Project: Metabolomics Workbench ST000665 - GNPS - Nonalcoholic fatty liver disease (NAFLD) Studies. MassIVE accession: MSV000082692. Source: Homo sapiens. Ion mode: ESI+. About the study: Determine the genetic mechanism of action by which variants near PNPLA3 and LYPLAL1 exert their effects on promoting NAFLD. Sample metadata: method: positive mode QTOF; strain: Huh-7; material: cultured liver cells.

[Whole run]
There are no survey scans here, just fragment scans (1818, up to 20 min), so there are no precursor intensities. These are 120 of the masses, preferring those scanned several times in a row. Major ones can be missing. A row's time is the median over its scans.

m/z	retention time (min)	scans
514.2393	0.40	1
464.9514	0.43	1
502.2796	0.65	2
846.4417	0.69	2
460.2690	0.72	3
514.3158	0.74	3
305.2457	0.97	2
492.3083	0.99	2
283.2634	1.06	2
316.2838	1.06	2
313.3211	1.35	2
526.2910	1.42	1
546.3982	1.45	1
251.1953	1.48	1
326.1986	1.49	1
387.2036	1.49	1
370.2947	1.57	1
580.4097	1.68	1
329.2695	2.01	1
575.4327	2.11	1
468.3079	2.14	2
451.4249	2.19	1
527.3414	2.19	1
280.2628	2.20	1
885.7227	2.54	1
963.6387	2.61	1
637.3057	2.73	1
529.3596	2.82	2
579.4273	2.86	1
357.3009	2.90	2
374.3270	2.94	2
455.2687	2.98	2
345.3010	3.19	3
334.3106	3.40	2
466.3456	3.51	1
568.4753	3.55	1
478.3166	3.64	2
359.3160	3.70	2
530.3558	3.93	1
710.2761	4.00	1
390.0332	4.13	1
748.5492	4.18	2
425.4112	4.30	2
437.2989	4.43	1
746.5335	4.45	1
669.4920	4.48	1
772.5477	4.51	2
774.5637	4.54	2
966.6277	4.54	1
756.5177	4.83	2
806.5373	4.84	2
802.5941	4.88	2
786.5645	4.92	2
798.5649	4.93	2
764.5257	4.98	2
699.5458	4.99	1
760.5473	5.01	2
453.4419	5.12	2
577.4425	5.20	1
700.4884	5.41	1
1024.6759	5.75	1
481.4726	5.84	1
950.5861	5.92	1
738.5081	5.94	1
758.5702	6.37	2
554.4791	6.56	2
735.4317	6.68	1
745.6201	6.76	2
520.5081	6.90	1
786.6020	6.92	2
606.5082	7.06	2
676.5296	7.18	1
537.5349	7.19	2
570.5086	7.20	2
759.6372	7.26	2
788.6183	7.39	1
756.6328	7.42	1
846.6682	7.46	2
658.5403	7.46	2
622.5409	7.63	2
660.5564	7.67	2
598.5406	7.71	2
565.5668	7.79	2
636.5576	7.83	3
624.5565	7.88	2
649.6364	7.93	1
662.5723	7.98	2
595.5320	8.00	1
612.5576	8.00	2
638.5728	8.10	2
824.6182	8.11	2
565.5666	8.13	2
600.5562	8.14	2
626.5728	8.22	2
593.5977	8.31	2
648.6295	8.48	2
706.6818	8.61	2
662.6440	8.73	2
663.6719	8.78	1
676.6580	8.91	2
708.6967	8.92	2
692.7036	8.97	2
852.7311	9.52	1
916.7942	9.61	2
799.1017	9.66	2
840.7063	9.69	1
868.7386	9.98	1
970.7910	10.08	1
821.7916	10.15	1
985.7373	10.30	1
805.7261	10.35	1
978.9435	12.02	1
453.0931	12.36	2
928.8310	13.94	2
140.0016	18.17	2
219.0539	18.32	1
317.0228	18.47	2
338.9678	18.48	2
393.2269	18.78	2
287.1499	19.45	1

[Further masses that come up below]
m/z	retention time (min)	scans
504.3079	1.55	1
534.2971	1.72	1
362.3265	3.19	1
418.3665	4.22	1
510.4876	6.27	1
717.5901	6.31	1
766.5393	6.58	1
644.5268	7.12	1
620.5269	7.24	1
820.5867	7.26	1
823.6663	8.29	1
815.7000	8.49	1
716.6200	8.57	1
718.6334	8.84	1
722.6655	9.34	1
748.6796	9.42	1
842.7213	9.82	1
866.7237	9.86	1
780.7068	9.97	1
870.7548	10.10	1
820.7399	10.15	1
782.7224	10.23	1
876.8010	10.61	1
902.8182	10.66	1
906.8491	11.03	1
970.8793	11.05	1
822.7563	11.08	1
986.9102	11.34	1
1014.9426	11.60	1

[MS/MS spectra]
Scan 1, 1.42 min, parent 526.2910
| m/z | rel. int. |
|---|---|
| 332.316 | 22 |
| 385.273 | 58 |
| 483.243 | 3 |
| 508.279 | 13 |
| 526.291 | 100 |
Lipid: LPE 22:6 (C27H44NO7P, [M+H]+).

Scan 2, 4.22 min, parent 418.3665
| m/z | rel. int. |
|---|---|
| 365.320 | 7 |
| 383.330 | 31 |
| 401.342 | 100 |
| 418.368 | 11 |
[M+NH4]+ of C27H44O2; best candidate, uncertain: 7-Oxocholesterol, CC(C)CCCC(C)C1CCC2C3C(=O)C=C4CC(O)CCC4(C)C3CCC12C. Confidence 0.53.
Possible structures for C27H44O2 [M+NH4]+ (probability): 7-Oxocholesterol, CC(C)CCCC(C)C1CCC2C3C(=O)C=C4CC(O)CCC4(C)C3CCC12C 0.53; CC(C)CCCC(C)C1CCC2C3CC(O)C4=CC(=O)CCC4(C)C3CCC12C 0.11; CC(C)CCCC(C)C1CCC2C3CCC45OC4C(=O)CCC5(C)C3CCC12C 0.06; CC(C)CCCC(C)C1CCC2C3CC(O)=C4CC5OC5CC4(C)C3CCC12C 0.03; other 0.27
Fragment ions: 418.368 C27H48NO2+ precursor; 401.342 C27H45O2+ (loss of NH3); 383.330 C27H43O+ (loss of H2O + NH3); 365.320 C27H41+ (loss of 2 H2O + NH3)

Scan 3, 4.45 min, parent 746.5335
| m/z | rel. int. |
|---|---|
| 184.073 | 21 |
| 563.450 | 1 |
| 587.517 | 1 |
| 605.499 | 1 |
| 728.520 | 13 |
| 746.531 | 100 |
A weak lead: PC 32:2;O, C40H76NO9P, [M+H]+. Confidence 0.69.
Fragment ions: 746.531 C40H77NO9P+ precursor; 728.520 C40H75NO8P+ (loss of H2O); 587.517 C35H72O4P+; 184.073 C5H15NO4P+

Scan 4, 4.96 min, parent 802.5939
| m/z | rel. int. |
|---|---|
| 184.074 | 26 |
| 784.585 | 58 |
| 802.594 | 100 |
Probably PC 36:2;O, C44H84NO9P, as [M+H]+. A better scan would help confirm this. Confidence 0.72.
Fragment ions: 802.594 C44H85NO9P+ precursor; 784.585 C44H83NO8P+ (loss of H2O); 184.074 C5H15NO4P+

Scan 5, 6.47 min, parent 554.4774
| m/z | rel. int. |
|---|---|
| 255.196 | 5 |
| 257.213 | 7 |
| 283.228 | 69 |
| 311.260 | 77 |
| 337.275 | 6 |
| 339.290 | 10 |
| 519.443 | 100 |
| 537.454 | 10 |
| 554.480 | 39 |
Fragments are those of a diacylglycerol. Mass fits DG 14:1_16:1, C33H60O5, as [M+NH4]+. Chain lengths come from the fragments; sn-positions and double-bond positions are open.
Fragment ions: 554.480 C33H64NO5+ precursor; 537.454 C33H61O5+ (loss of NH3); 519.443 C33H59O4+ (loss of H2O + NH3); 339.290 C21H39O3+; 337.275 C21H37O3+; 311.260 C19H35O3+; 283.228 C17H31O3+; 257.213 C15H29O3+; 255.196 C15H27O3+

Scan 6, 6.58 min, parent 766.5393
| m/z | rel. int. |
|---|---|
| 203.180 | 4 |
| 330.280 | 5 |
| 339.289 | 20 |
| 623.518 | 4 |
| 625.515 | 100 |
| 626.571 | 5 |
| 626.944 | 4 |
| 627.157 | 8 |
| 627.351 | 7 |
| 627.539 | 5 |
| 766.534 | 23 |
PE 38:5, C43H76NO8P, [M+H]+; phosphatidylethanolamine by its class-specific fragments.
Fragment ions: 766.534 C43H77NO8P+ precursor; 627.539 C41H71O4+; 623.518 C38H72O4P+; 339.289 C21H39O3+; 330.280 C22H36NO+; 203.180 C15H23+

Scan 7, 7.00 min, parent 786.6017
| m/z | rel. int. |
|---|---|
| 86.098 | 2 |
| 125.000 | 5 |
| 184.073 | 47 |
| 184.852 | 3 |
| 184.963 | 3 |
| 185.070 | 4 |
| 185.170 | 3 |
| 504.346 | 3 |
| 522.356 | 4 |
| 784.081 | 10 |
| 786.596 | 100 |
Fragments are those of a phosphatidylcholine. Mass fits PC 36:2, C44H84NO8P, as [M+H]+.
Fragment ions: 786.596 C44H85NO8P+ precursor; 522.356 C26H53NO7P+; 504.346 C26H51NO6P+; 184.073 C5H15NO4P+; 125.000 C2H6O4P+

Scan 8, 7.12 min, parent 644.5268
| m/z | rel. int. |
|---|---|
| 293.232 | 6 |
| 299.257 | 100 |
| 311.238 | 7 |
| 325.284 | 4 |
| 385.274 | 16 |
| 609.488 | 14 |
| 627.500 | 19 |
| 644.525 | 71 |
[M+NH4]+ of DG 15:0_22:6, C40H66O5 (rule-based lipid annotation).
Fragment ions: 644.525 C40H70NO5+ precursor; 627.500 C40H67O5+ (loss of NH3); 609.488 C40H65O4+ (loss of H2O + NH3); 385.274 C25H37O3+; 311.238 C22H31O+; 299.257 C18H35O3+; 293.232 C15H33O5+

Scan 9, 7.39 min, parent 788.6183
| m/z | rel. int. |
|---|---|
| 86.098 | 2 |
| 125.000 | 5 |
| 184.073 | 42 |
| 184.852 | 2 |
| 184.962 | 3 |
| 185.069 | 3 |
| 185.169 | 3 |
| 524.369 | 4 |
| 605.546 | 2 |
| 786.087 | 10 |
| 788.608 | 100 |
phosphatidylcholine; PC 36:1; C44H86NO8P; [M+H]+. Only the total of carbons and double bonds is known.
Fragment ions: 524.369 C26H55NO7P+; 184.073 C5H15NO4P+; 125.000 C2H6O4P+; 86.098 C5H12N+

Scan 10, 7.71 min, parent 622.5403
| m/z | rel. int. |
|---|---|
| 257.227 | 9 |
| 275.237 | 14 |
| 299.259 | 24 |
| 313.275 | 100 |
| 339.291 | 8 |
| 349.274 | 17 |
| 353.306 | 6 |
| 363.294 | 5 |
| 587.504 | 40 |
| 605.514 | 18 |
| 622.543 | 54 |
Level 3: DG 16:0_19:3 | C38H68O5 | [M+NH4]+. Chain lengths come from the fragments; sn-positions and double-bond positions are open.
Fragment ions: 605.514 C38H69O5+ (loss of NH3); 587.504 C38H67O4+ (loss of H2O + NH3); 353.306 C22H41O3+; 349.274 C22H37O3+; 339.291 C21H39O3+; 313.275 C19H37O3+; 299.259 C18H35O3+; 275.237 C19H31O+; 257.227 C19H29+

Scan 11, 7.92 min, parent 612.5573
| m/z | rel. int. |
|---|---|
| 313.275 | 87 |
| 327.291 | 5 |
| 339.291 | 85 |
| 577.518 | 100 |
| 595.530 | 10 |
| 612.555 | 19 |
[M+NH4]+ of DG 16:0_18:1, C37H70O5 (rule-based lipid annotation).
Fragment ions: 612.555 C37H74NO5+ precursor; 595.530 C37H71O5+ (loss of NH3); 577.518 C37H69O4+ (loss of H2O + NH3); 339.291 C21H39O3+; 327.291 C20H39O3+; 313.275 C19H37O3+

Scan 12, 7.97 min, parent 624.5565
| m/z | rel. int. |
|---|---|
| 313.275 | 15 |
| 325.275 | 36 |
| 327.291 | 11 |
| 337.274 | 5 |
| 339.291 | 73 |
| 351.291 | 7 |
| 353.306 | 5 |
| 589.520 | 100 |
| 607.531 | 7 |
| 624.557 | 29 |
DG 17:1_18:1, C38H70O5, [M+NH4]+; diacylglycerol by its class-specific fragments.
Fragment ions: 624.557 C38H74NO5+ precursor; 607.531 C38H71O5+ (loss of NH3); 589.520 C38H69O4+ (loss of H2O + NH3); 353.306 C22H41O3+; 351.291 C22H39O3+; 339.291 C21H39O3+; 337.274 C21H37O3+; 327.291 C20H39O3+; 325.275 C20H37O3+; 313.275 C19H37O3+

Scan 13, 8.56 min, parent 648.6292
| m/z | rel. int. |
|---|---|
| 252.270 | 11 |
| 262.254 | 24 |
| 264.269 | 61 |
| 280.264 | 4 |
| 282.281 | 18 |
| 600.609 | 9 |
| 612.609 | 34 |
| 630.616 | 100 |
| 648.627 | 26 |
Cer 42:2;O2, C42H81NO3, [M+H]+; ceramide by its class-specific fragments.
Fragment ions: 648.627 C42H82NO3+ precursor; 630.616 C42H80NO2+ (loss of H2O); 612.609 C42H78NO+ (loss of 2 H2O); 600.609 C41H78NO+ (loss of CH4O2); 282.281 C18H36NO+; 280.264 C18H34NO+; 264.269 C18H34N+; 262.254 C18H32N+; 252.270 C17H34N+

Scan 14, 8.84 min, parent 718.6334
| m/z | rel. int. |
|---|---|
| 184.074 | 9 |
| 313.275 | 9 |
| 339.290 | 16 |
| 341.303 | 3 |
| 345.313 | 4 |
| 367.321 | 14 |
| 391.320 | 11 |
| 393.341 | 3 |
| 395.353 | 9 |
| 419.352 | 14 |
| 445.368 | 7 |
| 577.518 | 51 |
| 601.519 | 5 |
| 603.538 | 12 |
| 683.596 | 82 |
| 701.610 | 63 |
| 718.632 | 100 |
Fragments are those of a diacylglycerol. Mass fits DG 42:4, C45H80O5, as [M+NH4]+.
Fragment ions: 718.632 C45H84NO5+ precursor; 701.610 C45H81O5+ (loss of NH3); 683.596 C45H79O4+ (loss of H2O + NH3); 603.538 C39H71O4+; 601.519 C39H69O4+; 577.518 C37H69O4+; 445.368 C29H49O3+; 419.352 C27H47O3+; 395.353 C25H47O3+; 391.320 C25H43O3+; 367.321 C23H43O3+; 339.290 C21H39O3+; 313.275 C19H37O3+

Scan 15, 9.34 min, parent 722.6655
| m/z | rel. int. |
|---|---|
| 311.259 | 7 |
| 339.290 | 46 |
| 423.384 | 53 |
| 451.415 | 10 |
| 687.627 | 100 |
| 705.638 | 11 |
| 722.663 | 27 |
DG 18:1_24:1, C45H84O5, [M+NH4]+; diacylglycerol by its class-specific fragments.
Fragment ions: 722.663 C45H88NO5+ precursor; 705.638 C45H85O5+ (loss of NH3); 687.627 C45H83O4+ (loss of H2O + NH3); 451.415 C29H55O3+; 423.384 C27H51O3+; 339.290 C21H39O3+; 311.259 C19H35O3+

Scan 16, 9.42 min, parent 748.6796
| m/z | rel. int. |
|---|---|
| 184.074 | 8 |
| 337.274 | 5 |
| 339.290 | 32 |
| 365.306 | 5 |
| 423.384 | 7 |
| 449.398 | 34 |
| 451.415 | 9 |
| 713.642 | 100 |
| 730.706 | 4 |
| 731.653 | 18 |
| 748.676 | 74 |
Fragments are those of a diacylglycerol. Mass fits DG 18:1_26:2, C47H86O5, as [M+NH4]+.
Fragment ions: 748.676 C47H90NO5+ precursor; 731.653 C47H87O5+ (loss of NH3); 713.642 C47H85O4+ (loss of H2O + NH3); 451.415 C29H55O3+; 449.398 C29H53O3+; 423.384 C27H51O3+; 365.306 C23H41O3+; 339.290 C21H39O3+; 337.274 C21H37O3+

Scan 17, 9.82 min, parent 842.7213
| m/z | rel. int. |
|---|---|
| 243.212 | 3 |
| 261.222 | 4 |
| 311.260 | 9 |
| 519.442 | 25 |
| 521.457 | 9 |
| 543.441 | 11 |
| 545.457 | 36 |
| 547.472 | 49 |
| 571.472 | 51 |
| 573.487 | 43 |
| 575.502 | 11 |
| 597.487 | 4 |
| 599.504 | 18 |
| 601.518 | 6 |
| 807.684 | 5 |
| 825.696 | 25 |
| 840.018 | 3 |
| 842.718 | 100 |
Level 3: TG 50:5 | C53H92O6 | [M+NH4]+.
Fragment ions: 842.718 C53H96NO6+ precursor; 825.696 C53H93O6+ (loss of NH3); 807.684 C53H91O5+ (loss of H2O + NH3); 601.518 C39H69O4+; 599.504 C39H67O4+; 597.487 C39H65O4+; 575.502 C37H67O4+; 573.487 C37H65O4+; 571.472 C37H63O4+; 547.472 C35H63O4+; 545.457 C35H61O4+; 543.441 C35H59O4+; 521.457 C33H61O4+; 519.442 C33H59O4+; 311.260 C19H35O3+; 261.222 C18H29O+; 243.212 C18H27+

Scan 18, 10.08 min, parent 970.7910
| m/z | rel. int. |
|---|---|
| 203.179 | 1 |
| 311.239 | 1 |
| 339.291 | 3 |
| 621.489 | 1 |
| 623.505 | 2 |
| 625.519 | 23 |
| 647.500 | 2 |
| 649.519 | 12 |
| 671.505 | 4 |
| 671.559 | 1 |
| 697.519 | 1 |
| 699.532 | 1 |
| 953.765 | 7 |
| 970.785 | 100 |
Level 3: TG 60:11 | C63H100O6 | [M+NH4]+.
Fragment ions: 970.785 C63H104NO6+ precursor; 953.765 C63H101O6+ (loss of NH3); 697.519 C47H69O4+; 671.559 C43H75O5+; 671.505 C45H67O4+; 649.519 C43H69O4+; 625.519 C41H69O4+; 623.505 C41H67O4+; 621.489 C41H65O4+; 339.291 C21H39O3+; 311.239 C22H31O+; 203.179 C15H23+

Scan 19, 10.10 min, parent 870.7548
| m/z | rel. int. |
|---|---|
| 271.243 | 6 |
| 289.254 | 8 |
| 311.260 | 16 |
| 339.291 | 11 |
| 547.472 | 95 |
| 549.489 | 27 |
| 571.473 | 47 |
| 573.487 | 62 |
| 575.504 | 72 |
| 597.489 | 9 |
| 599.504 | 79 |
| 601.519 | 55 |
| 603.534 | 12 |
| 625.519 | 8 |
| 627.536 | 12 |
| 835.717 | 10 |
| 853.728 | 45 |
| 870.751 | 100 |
[M+NH4]+ of TG 52:5, C55H96O6 (rule-based lipid annotation).
Fragment ions: 870.751 C55H100NO6+ precursor; 853.728 C55H97O6+ (loss of NH3); 835.717 C55H95O5+ (loss of H2O + NH3); 627.536 C41H71O4+; 625.519 C41H69O4+; 603.534 C39H71O4+; 601.519 C39H69O4+; 599.504 C39H67O4+; 597.489 C39H65O4+; 575.504 C37H67O4+; 573.487 C37H65O4+; 571.473 C37H63O4+; 549.489 C35H65O4+; 547.472 C35H63O4+; 339.291 C21H39O3+; 311.260 C19H35O3+; 289.254 C20H33O+; 271.243 C20H31+

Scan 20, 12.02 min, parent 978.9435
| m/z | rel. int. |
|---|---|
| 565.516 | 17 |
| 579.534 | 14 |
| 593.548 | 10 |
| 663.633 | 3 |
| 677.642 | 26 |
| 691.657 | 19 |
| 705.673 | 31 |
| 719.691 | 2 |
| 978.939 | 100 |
Lipid: TG 59:0 (C62H120O6, [M+NH4]+).
Fragment ions: 978.939 C62H124NO6+ precursor; 719.691 C47H91O4+; 705.673 C46H89O4+; 677.642 C44H85O4+; 663.633 C43H83O4+; 593.548 C38H73O4+; 579.534 C37H71O4+

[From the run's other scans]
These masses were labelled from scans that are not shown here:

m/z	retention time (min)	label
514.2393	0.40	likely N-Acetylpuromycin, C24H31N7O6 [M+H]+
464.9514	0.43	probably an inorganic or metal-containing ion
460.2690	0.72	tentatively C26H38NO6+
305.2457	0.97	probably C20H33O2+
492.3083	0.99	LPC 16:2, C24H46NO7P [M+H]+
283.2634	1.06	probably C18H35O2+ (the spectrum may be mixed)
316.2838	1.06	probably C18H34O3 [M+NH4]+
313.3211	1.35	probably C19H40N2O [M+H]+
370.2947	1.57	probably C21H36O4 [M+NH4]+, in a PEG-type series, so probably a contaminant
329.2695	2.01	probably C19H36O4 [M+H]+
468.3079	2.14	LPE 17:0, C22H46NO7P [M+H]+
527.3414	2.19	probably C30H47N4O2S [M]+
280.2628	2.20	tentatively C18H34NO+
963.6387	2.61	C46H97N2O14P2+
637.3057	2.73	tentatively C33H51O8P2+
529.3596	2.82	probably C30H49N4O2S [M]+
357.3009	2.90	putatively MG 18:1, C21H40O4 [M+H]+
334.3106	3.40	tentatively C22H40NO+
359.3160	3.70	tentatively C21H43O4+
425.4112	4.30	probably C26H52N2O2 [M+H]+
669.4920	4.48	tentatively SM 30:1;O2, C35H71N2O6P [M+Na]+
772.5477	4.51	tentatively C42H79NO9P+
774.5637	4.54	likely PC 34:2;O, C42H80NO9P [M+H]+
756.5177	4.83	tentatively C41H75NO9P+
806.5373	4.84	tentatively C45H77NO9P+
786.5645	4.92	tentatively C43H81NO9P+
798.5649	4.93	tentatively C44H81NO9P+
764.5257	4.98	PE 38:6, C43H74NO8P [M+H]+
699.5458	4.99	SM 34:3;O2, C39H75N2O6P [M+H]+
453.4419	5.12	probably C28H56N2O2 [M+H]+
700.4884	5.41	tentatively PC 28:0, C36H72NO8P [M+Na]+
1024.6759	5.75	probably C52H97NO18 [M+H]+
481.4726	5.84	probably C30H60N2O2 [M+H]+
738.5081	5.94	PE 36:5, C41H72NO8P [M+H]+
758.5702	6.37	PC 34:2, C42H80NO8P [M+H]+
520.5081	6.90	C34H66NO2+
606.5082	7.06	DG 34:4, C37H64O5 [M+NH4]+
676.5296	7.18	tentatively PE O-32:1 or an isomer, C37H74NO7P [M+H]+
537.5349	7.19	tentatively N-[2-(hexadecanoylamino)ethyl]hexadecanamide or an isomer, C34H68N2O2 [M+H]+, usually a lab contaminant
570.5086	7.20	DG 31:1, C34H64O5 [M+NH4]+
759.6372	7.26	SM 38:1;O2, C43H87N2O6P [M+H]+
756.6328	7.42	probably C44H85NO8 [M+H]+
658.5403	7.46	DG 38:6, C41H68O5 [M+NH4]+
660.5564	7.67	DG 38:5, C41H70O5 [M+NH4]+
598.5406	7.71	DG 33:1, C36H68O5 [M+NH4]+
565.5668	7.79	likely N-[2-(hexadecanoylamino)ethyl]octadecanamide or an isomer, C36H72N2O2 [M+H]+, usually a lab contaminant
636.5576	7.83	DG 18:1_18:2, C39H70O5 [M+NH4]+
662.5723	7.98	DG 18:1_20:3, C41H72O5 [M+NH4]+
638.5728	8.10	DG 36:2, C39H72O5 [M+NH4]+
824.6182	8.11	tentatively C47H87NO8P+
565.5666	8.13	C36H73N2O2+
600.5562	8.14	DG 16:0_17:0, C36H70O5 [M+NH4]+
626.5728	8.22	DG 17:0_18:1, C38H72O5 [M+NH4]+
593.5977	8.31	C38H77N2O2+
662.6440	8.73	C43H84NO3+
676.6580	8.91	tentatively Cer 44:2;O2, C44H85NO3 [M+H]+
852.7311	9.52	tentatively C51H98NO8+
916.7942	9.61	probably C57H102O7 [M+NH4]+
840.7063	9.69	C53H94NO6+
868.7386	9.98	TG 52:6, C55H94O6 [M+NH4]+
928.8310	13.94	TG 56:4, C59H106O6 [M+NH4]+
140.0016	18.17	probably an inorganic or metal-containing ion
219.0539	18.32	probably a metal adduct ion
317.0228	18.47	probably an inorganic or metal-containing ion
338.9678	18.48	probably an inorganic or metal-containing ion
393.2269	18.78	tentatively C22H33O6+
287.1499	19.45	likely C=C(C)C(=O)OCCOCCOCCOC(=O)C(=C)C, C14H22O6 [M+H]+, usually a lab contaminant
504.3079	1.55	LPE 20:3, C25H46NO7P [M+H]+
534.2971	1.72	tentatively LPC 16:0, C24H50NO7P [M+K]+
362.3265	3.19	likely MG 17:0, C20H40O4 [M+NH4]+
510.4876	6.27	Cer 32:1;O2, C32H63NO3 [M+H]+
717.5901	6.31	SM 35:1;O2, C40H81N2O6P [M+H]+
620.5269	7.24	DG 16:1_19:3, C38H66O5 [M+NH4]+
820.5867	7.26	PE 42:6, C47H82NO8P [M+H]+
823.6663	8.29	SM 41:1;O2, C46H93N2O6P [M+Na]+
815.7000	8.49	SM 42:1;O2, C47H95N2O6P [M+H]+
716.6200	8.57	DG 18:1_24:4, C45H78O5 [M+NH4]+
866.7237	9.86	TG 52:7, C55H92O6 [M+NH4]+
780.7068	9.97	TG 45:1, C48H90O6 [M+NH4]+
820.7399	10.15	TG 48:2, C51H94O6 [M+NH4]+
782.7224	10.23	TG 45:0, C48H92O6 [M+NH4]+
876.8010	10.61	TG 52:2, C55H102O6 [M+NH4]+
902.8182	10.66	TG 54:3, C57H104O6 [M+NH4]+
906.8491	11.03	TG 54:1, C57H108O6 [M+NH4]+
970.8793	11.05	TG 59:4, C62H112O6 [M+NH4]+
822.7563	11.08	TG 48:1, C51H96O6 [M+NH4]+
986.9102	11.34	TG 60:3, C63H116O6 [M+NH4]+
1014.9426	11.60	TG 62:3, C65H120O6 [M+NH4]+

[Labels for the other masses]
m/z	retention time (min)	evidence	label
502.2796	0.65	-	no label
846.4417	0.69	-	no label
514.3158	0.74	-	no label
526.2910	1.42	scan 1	LPE 22:6, C27H44NO7P [M+H]+
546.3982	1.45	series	probably a PEG-type polymer or detergent, one of a series with steps of C2H4O
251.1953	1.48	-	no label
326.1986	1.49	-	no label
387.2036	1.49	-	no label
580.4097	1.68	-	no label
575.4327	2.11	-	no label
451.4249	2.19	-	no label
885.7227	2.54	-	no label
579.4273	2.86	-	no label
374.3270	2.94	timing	probably [M+NH4]+ of the molecule that gives 357.3009 (putatively MG 18:1)
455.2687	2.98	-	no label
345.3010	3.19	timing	probably [M+H]+ of the molecule that gives 362.3265 (likely MG 17:0)
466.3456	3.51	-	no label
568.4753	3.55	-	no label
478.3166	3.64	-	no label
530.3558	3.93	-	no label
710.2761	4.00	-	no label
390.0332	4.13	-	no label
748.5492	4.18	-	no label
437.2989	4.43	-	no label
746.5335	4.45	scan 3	tentatively PC 32:2;O, C40H76NO9P [M+H]+
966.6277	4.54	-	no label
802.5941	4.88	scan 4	likely PC 36:2;O, C44H84NO9P [M+H]+
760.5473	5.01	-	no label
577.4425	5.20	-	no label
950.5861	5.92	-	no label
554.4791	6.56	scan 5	DG 14:1_16:1, C33H60O5 [M+NH4]+
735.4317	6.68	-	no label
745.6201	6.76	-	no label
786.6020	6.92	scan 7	PC 36:2, C44H84NO8P [M+H]+
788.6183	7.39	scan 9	PC 36:1, C44H86NO8P [M+H]+
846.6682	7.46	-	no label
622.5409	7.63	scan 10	DG 16:0_19:3, C38H68O5 [M+NH4]+
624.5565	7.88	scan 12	DG 17:1_18:1, C38H70O5 [M+NH4]+
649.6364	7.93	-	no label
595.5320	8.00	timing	probably [M+H]+ of the molecule that gives 612.5576 (DG 16:0_18:1)
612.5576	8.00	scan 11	DG 16:0_18:1, C37H70O5 [M+NH4]+
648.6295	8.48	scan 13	Cer 42:2;O2, C42H81NO3 [M+H]+
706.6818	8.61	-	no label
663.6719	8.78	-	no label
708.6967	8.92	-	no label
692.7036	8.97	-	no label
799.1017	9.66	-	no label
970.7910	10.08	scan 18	TG 60:11, C63H100O6 [M+NH4]+
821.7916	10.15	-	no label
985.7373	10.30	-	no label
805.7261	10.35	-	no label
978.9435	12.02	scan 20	TG 59:0, C62H120O6 [M+NH4]+
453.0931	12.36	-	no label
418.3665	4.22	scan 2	tentatively 7-Oxocholesterol, C27H44O2 [M+NH4]+
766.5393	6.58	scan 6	PE 38:5, C43H76NO8P [M+H]+
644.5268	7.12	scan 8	DG 15:0_22:6, C40H66O5 [M+NH4]+
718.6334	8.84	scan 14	DG 42:4, C45H80O5 [M+NH4]+
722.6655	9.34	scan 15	DG 18:1_24:1, C45H84O5 [M+NH4]+
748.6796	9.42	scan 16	DG 18:1_26:2, C47H86O5 [M+NH4]+
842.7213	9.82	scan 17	TG 50:5, C53H92O6 [M+NH4]+
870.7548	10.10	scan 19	TG 52:5, C55H96O6 [M+NH4]+

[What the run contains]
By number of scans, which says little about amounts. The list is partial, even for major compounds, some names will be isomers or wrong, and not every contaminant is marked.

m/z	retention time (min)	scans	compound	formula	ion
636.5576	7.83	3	DG 18:1_18:2	C39H70O5	[M+NH4]+
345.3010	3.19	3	likely MG 17:0	C20H40O4	probably [M+H]+
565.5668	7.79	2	likely N-[2-(hexadecanoylamino)ethyl]octadecanamide or an isomer, usually a lab contaminant	C36H72N2O2	[M+H]+
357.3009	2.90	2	putatively MG 18:1	C21H40O4	[M+H]+
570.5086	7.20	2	DG 31:1	C34H64O5	[M+NH4]+
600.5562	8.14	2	DG 16:0_17:0	C36H70O5	[M+NH4]+
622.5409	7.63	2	DG 16:0_19:3	C38H68O5	[M+NH4]+
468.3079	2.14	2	LPE 17:0	C22H46NO7P	[M+H]+
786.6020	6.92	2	PC 36:2	C44H84NO8P	[M+H]+
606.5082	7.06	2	DG 34:4	C37H64O5	[M+NH4]+
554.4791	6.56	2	DG 14:1_16:1	C33H60O5	[M+NH4]+
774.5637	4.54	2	likely PC 34:2;O	C42H80NO9P	[M+H]+
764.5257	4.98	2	PE 38:6	C43H74NO8P	[M+H]+
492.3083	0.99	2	LPC 16:2	C24H46NO7P	[M+H]+
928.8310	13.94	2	TG 56:4	C59H106O6	[M+NH4]+
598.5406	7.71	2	DG 33:1	C36H68O5	[M+NH4]+
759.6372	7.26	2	SM 38:1;O2	C43H87N2O6P	[M+H]+
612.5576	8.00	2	DG 16:0_18:1	C37H70O5	[M+NH4]+
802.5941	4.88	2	likely PC 36:2;O	C44H84NO9P	[M+H]+
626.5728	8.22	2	DG 17:0_18:1	C38H72O5	[M+NH4]+
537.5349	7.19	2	tentatively N-[2-(hexadecanoylamino)ethyl]hexadecanamide or an isomer, usually a lab contaminant	C34H68N2O2	[M+H]+
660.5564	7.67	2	DG 38:5	C41H70O5	[M+NH4]+
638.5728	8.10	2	DG 36:2	C39H72O5	[M+NH4]+
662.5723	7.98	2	DG 18:1_20:3	C41H72O5	[M+NH4]+
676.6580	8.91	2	tentatively Cer 44:2;O2	C44H85NO3	[M+H]+
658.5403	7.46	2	DG 38:6	C41H68O5	[M+NH4]+
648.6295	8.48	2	Cer 42:2;O2	C42H81NO3	[M+H]+
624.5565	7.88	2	DG 17:1_18:1	C38H70O5	[M+NH4]+
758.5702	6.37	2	PC 34:2	C42H80NO8P	[M+H]+
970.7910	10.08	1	TG 60:11	C63H100O6	[M+NH4]+
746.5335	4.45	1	tentatively PC 32:2;O	C40H76NO9P	[M+H]+
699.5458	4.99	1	SM 34:3;O2	C39H75N2O6P	[M+H]+
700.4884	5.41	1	tentatively PC 28:0	C36H72NO8P	[M+Na]+
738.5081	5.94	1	PE 36:5	C41H72NO8P	[M+H]+
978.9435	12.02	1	TG 59:0	C62H120O6	[M+NH4]+
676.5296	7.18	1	tentatively PE O-32:1 or an isomer	C37H74NO7P	[M+H]+
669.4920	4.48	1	tentatively SM 30:1;O2	C35H71N2O6P	[M+Na]+
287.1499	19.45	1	likely C=C(C)C(=O)OCCOCCOCCOC(=O)C(=C)C, usually a lab contaminant	C14H22O6	[M+H]+
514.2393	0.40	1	likely N-Acetylpuromycin	C24H31N7O6	[M+H]+
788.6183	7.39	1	PC 36:1	C44H86NO8P	[M+H]+
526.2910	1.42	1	LPE 22:6	C27H44NO7P	[M+H]+
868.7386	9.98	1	TG 52:6	C55H94O6	[M+NH4]+
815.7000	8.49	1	SM 42:1;O2	C47H95N2O6P	[M+H]+
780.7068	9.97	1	TG 45:1	C48H90O6	[M+NH4]+
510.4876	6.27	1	Cer 32:1;O2	C32H63NO3	[M+H]+
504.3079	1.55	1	LPE 20:3	C25H46NO7P	[M+H]+
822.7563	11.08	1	TG 48:1	C51H96O6	[M+NH4]+
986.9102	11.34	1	TG 60:3	C63H116O6	[M+NH4]+
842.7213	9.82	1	TG 50:5	C53H92O6	[M+NH4]+
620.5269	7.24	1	DG 16:1_19:3	C38H66O5	[M+NH4]+
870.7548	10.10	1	TG 52:5	C55H96O6	[M+NH4]+
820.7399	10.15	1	TG 48:2	C51H94O6	[M+NH4]+
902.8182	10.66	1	TG 54:3	C57H104O6	[M+NH4]+
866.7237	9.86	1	TG 52:7	C55H92O6	[M+NH4]+
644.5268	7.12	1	DG 15:0_22:6	C40H66O5	[M+NH4]+
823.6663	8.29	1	SM 41:1;O2	C46H93N2O6P	[M+Na]+
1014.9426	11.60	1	TG 62:3	C65H120O6	[M+NH4]+
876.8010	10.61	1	TG 52:2	C55H102O6	[M+NH4]+
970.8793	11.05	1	TG 59:4	C62H112O6	[M+NH4]+
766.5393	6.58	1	PE 38:5	C43H76NO8P	[M+H]+
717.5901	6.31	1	SM 35:1;O2	C40H81N2O6P	[M+H]+
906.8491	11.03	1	TG 54:1	C57H108O6	[M+NH4]+
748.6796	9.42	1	DG 18:1_26:2	C47H86O5	[M+NH4]+
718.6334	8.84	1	DG 42:4	C45H80O5	[M+NH4]+
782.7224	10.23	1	TG 45:0	C48H92O6	[M+NH4]+
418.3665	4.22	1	tentatively 7-Oxocholesterol	C27H44O2	[M+NH4]+
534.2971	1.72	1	tentatively LPC 16:0	C24H50NO7P	[M+K]+
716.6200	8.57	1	DG 18:1_24:4	C45H78O5	[M+NH4]+
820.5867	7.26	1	PE 42:6	C47H82NO8P	[M+H]+
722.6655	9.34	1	DG 18:1_24:1	C45H84O5	[M+NH4]+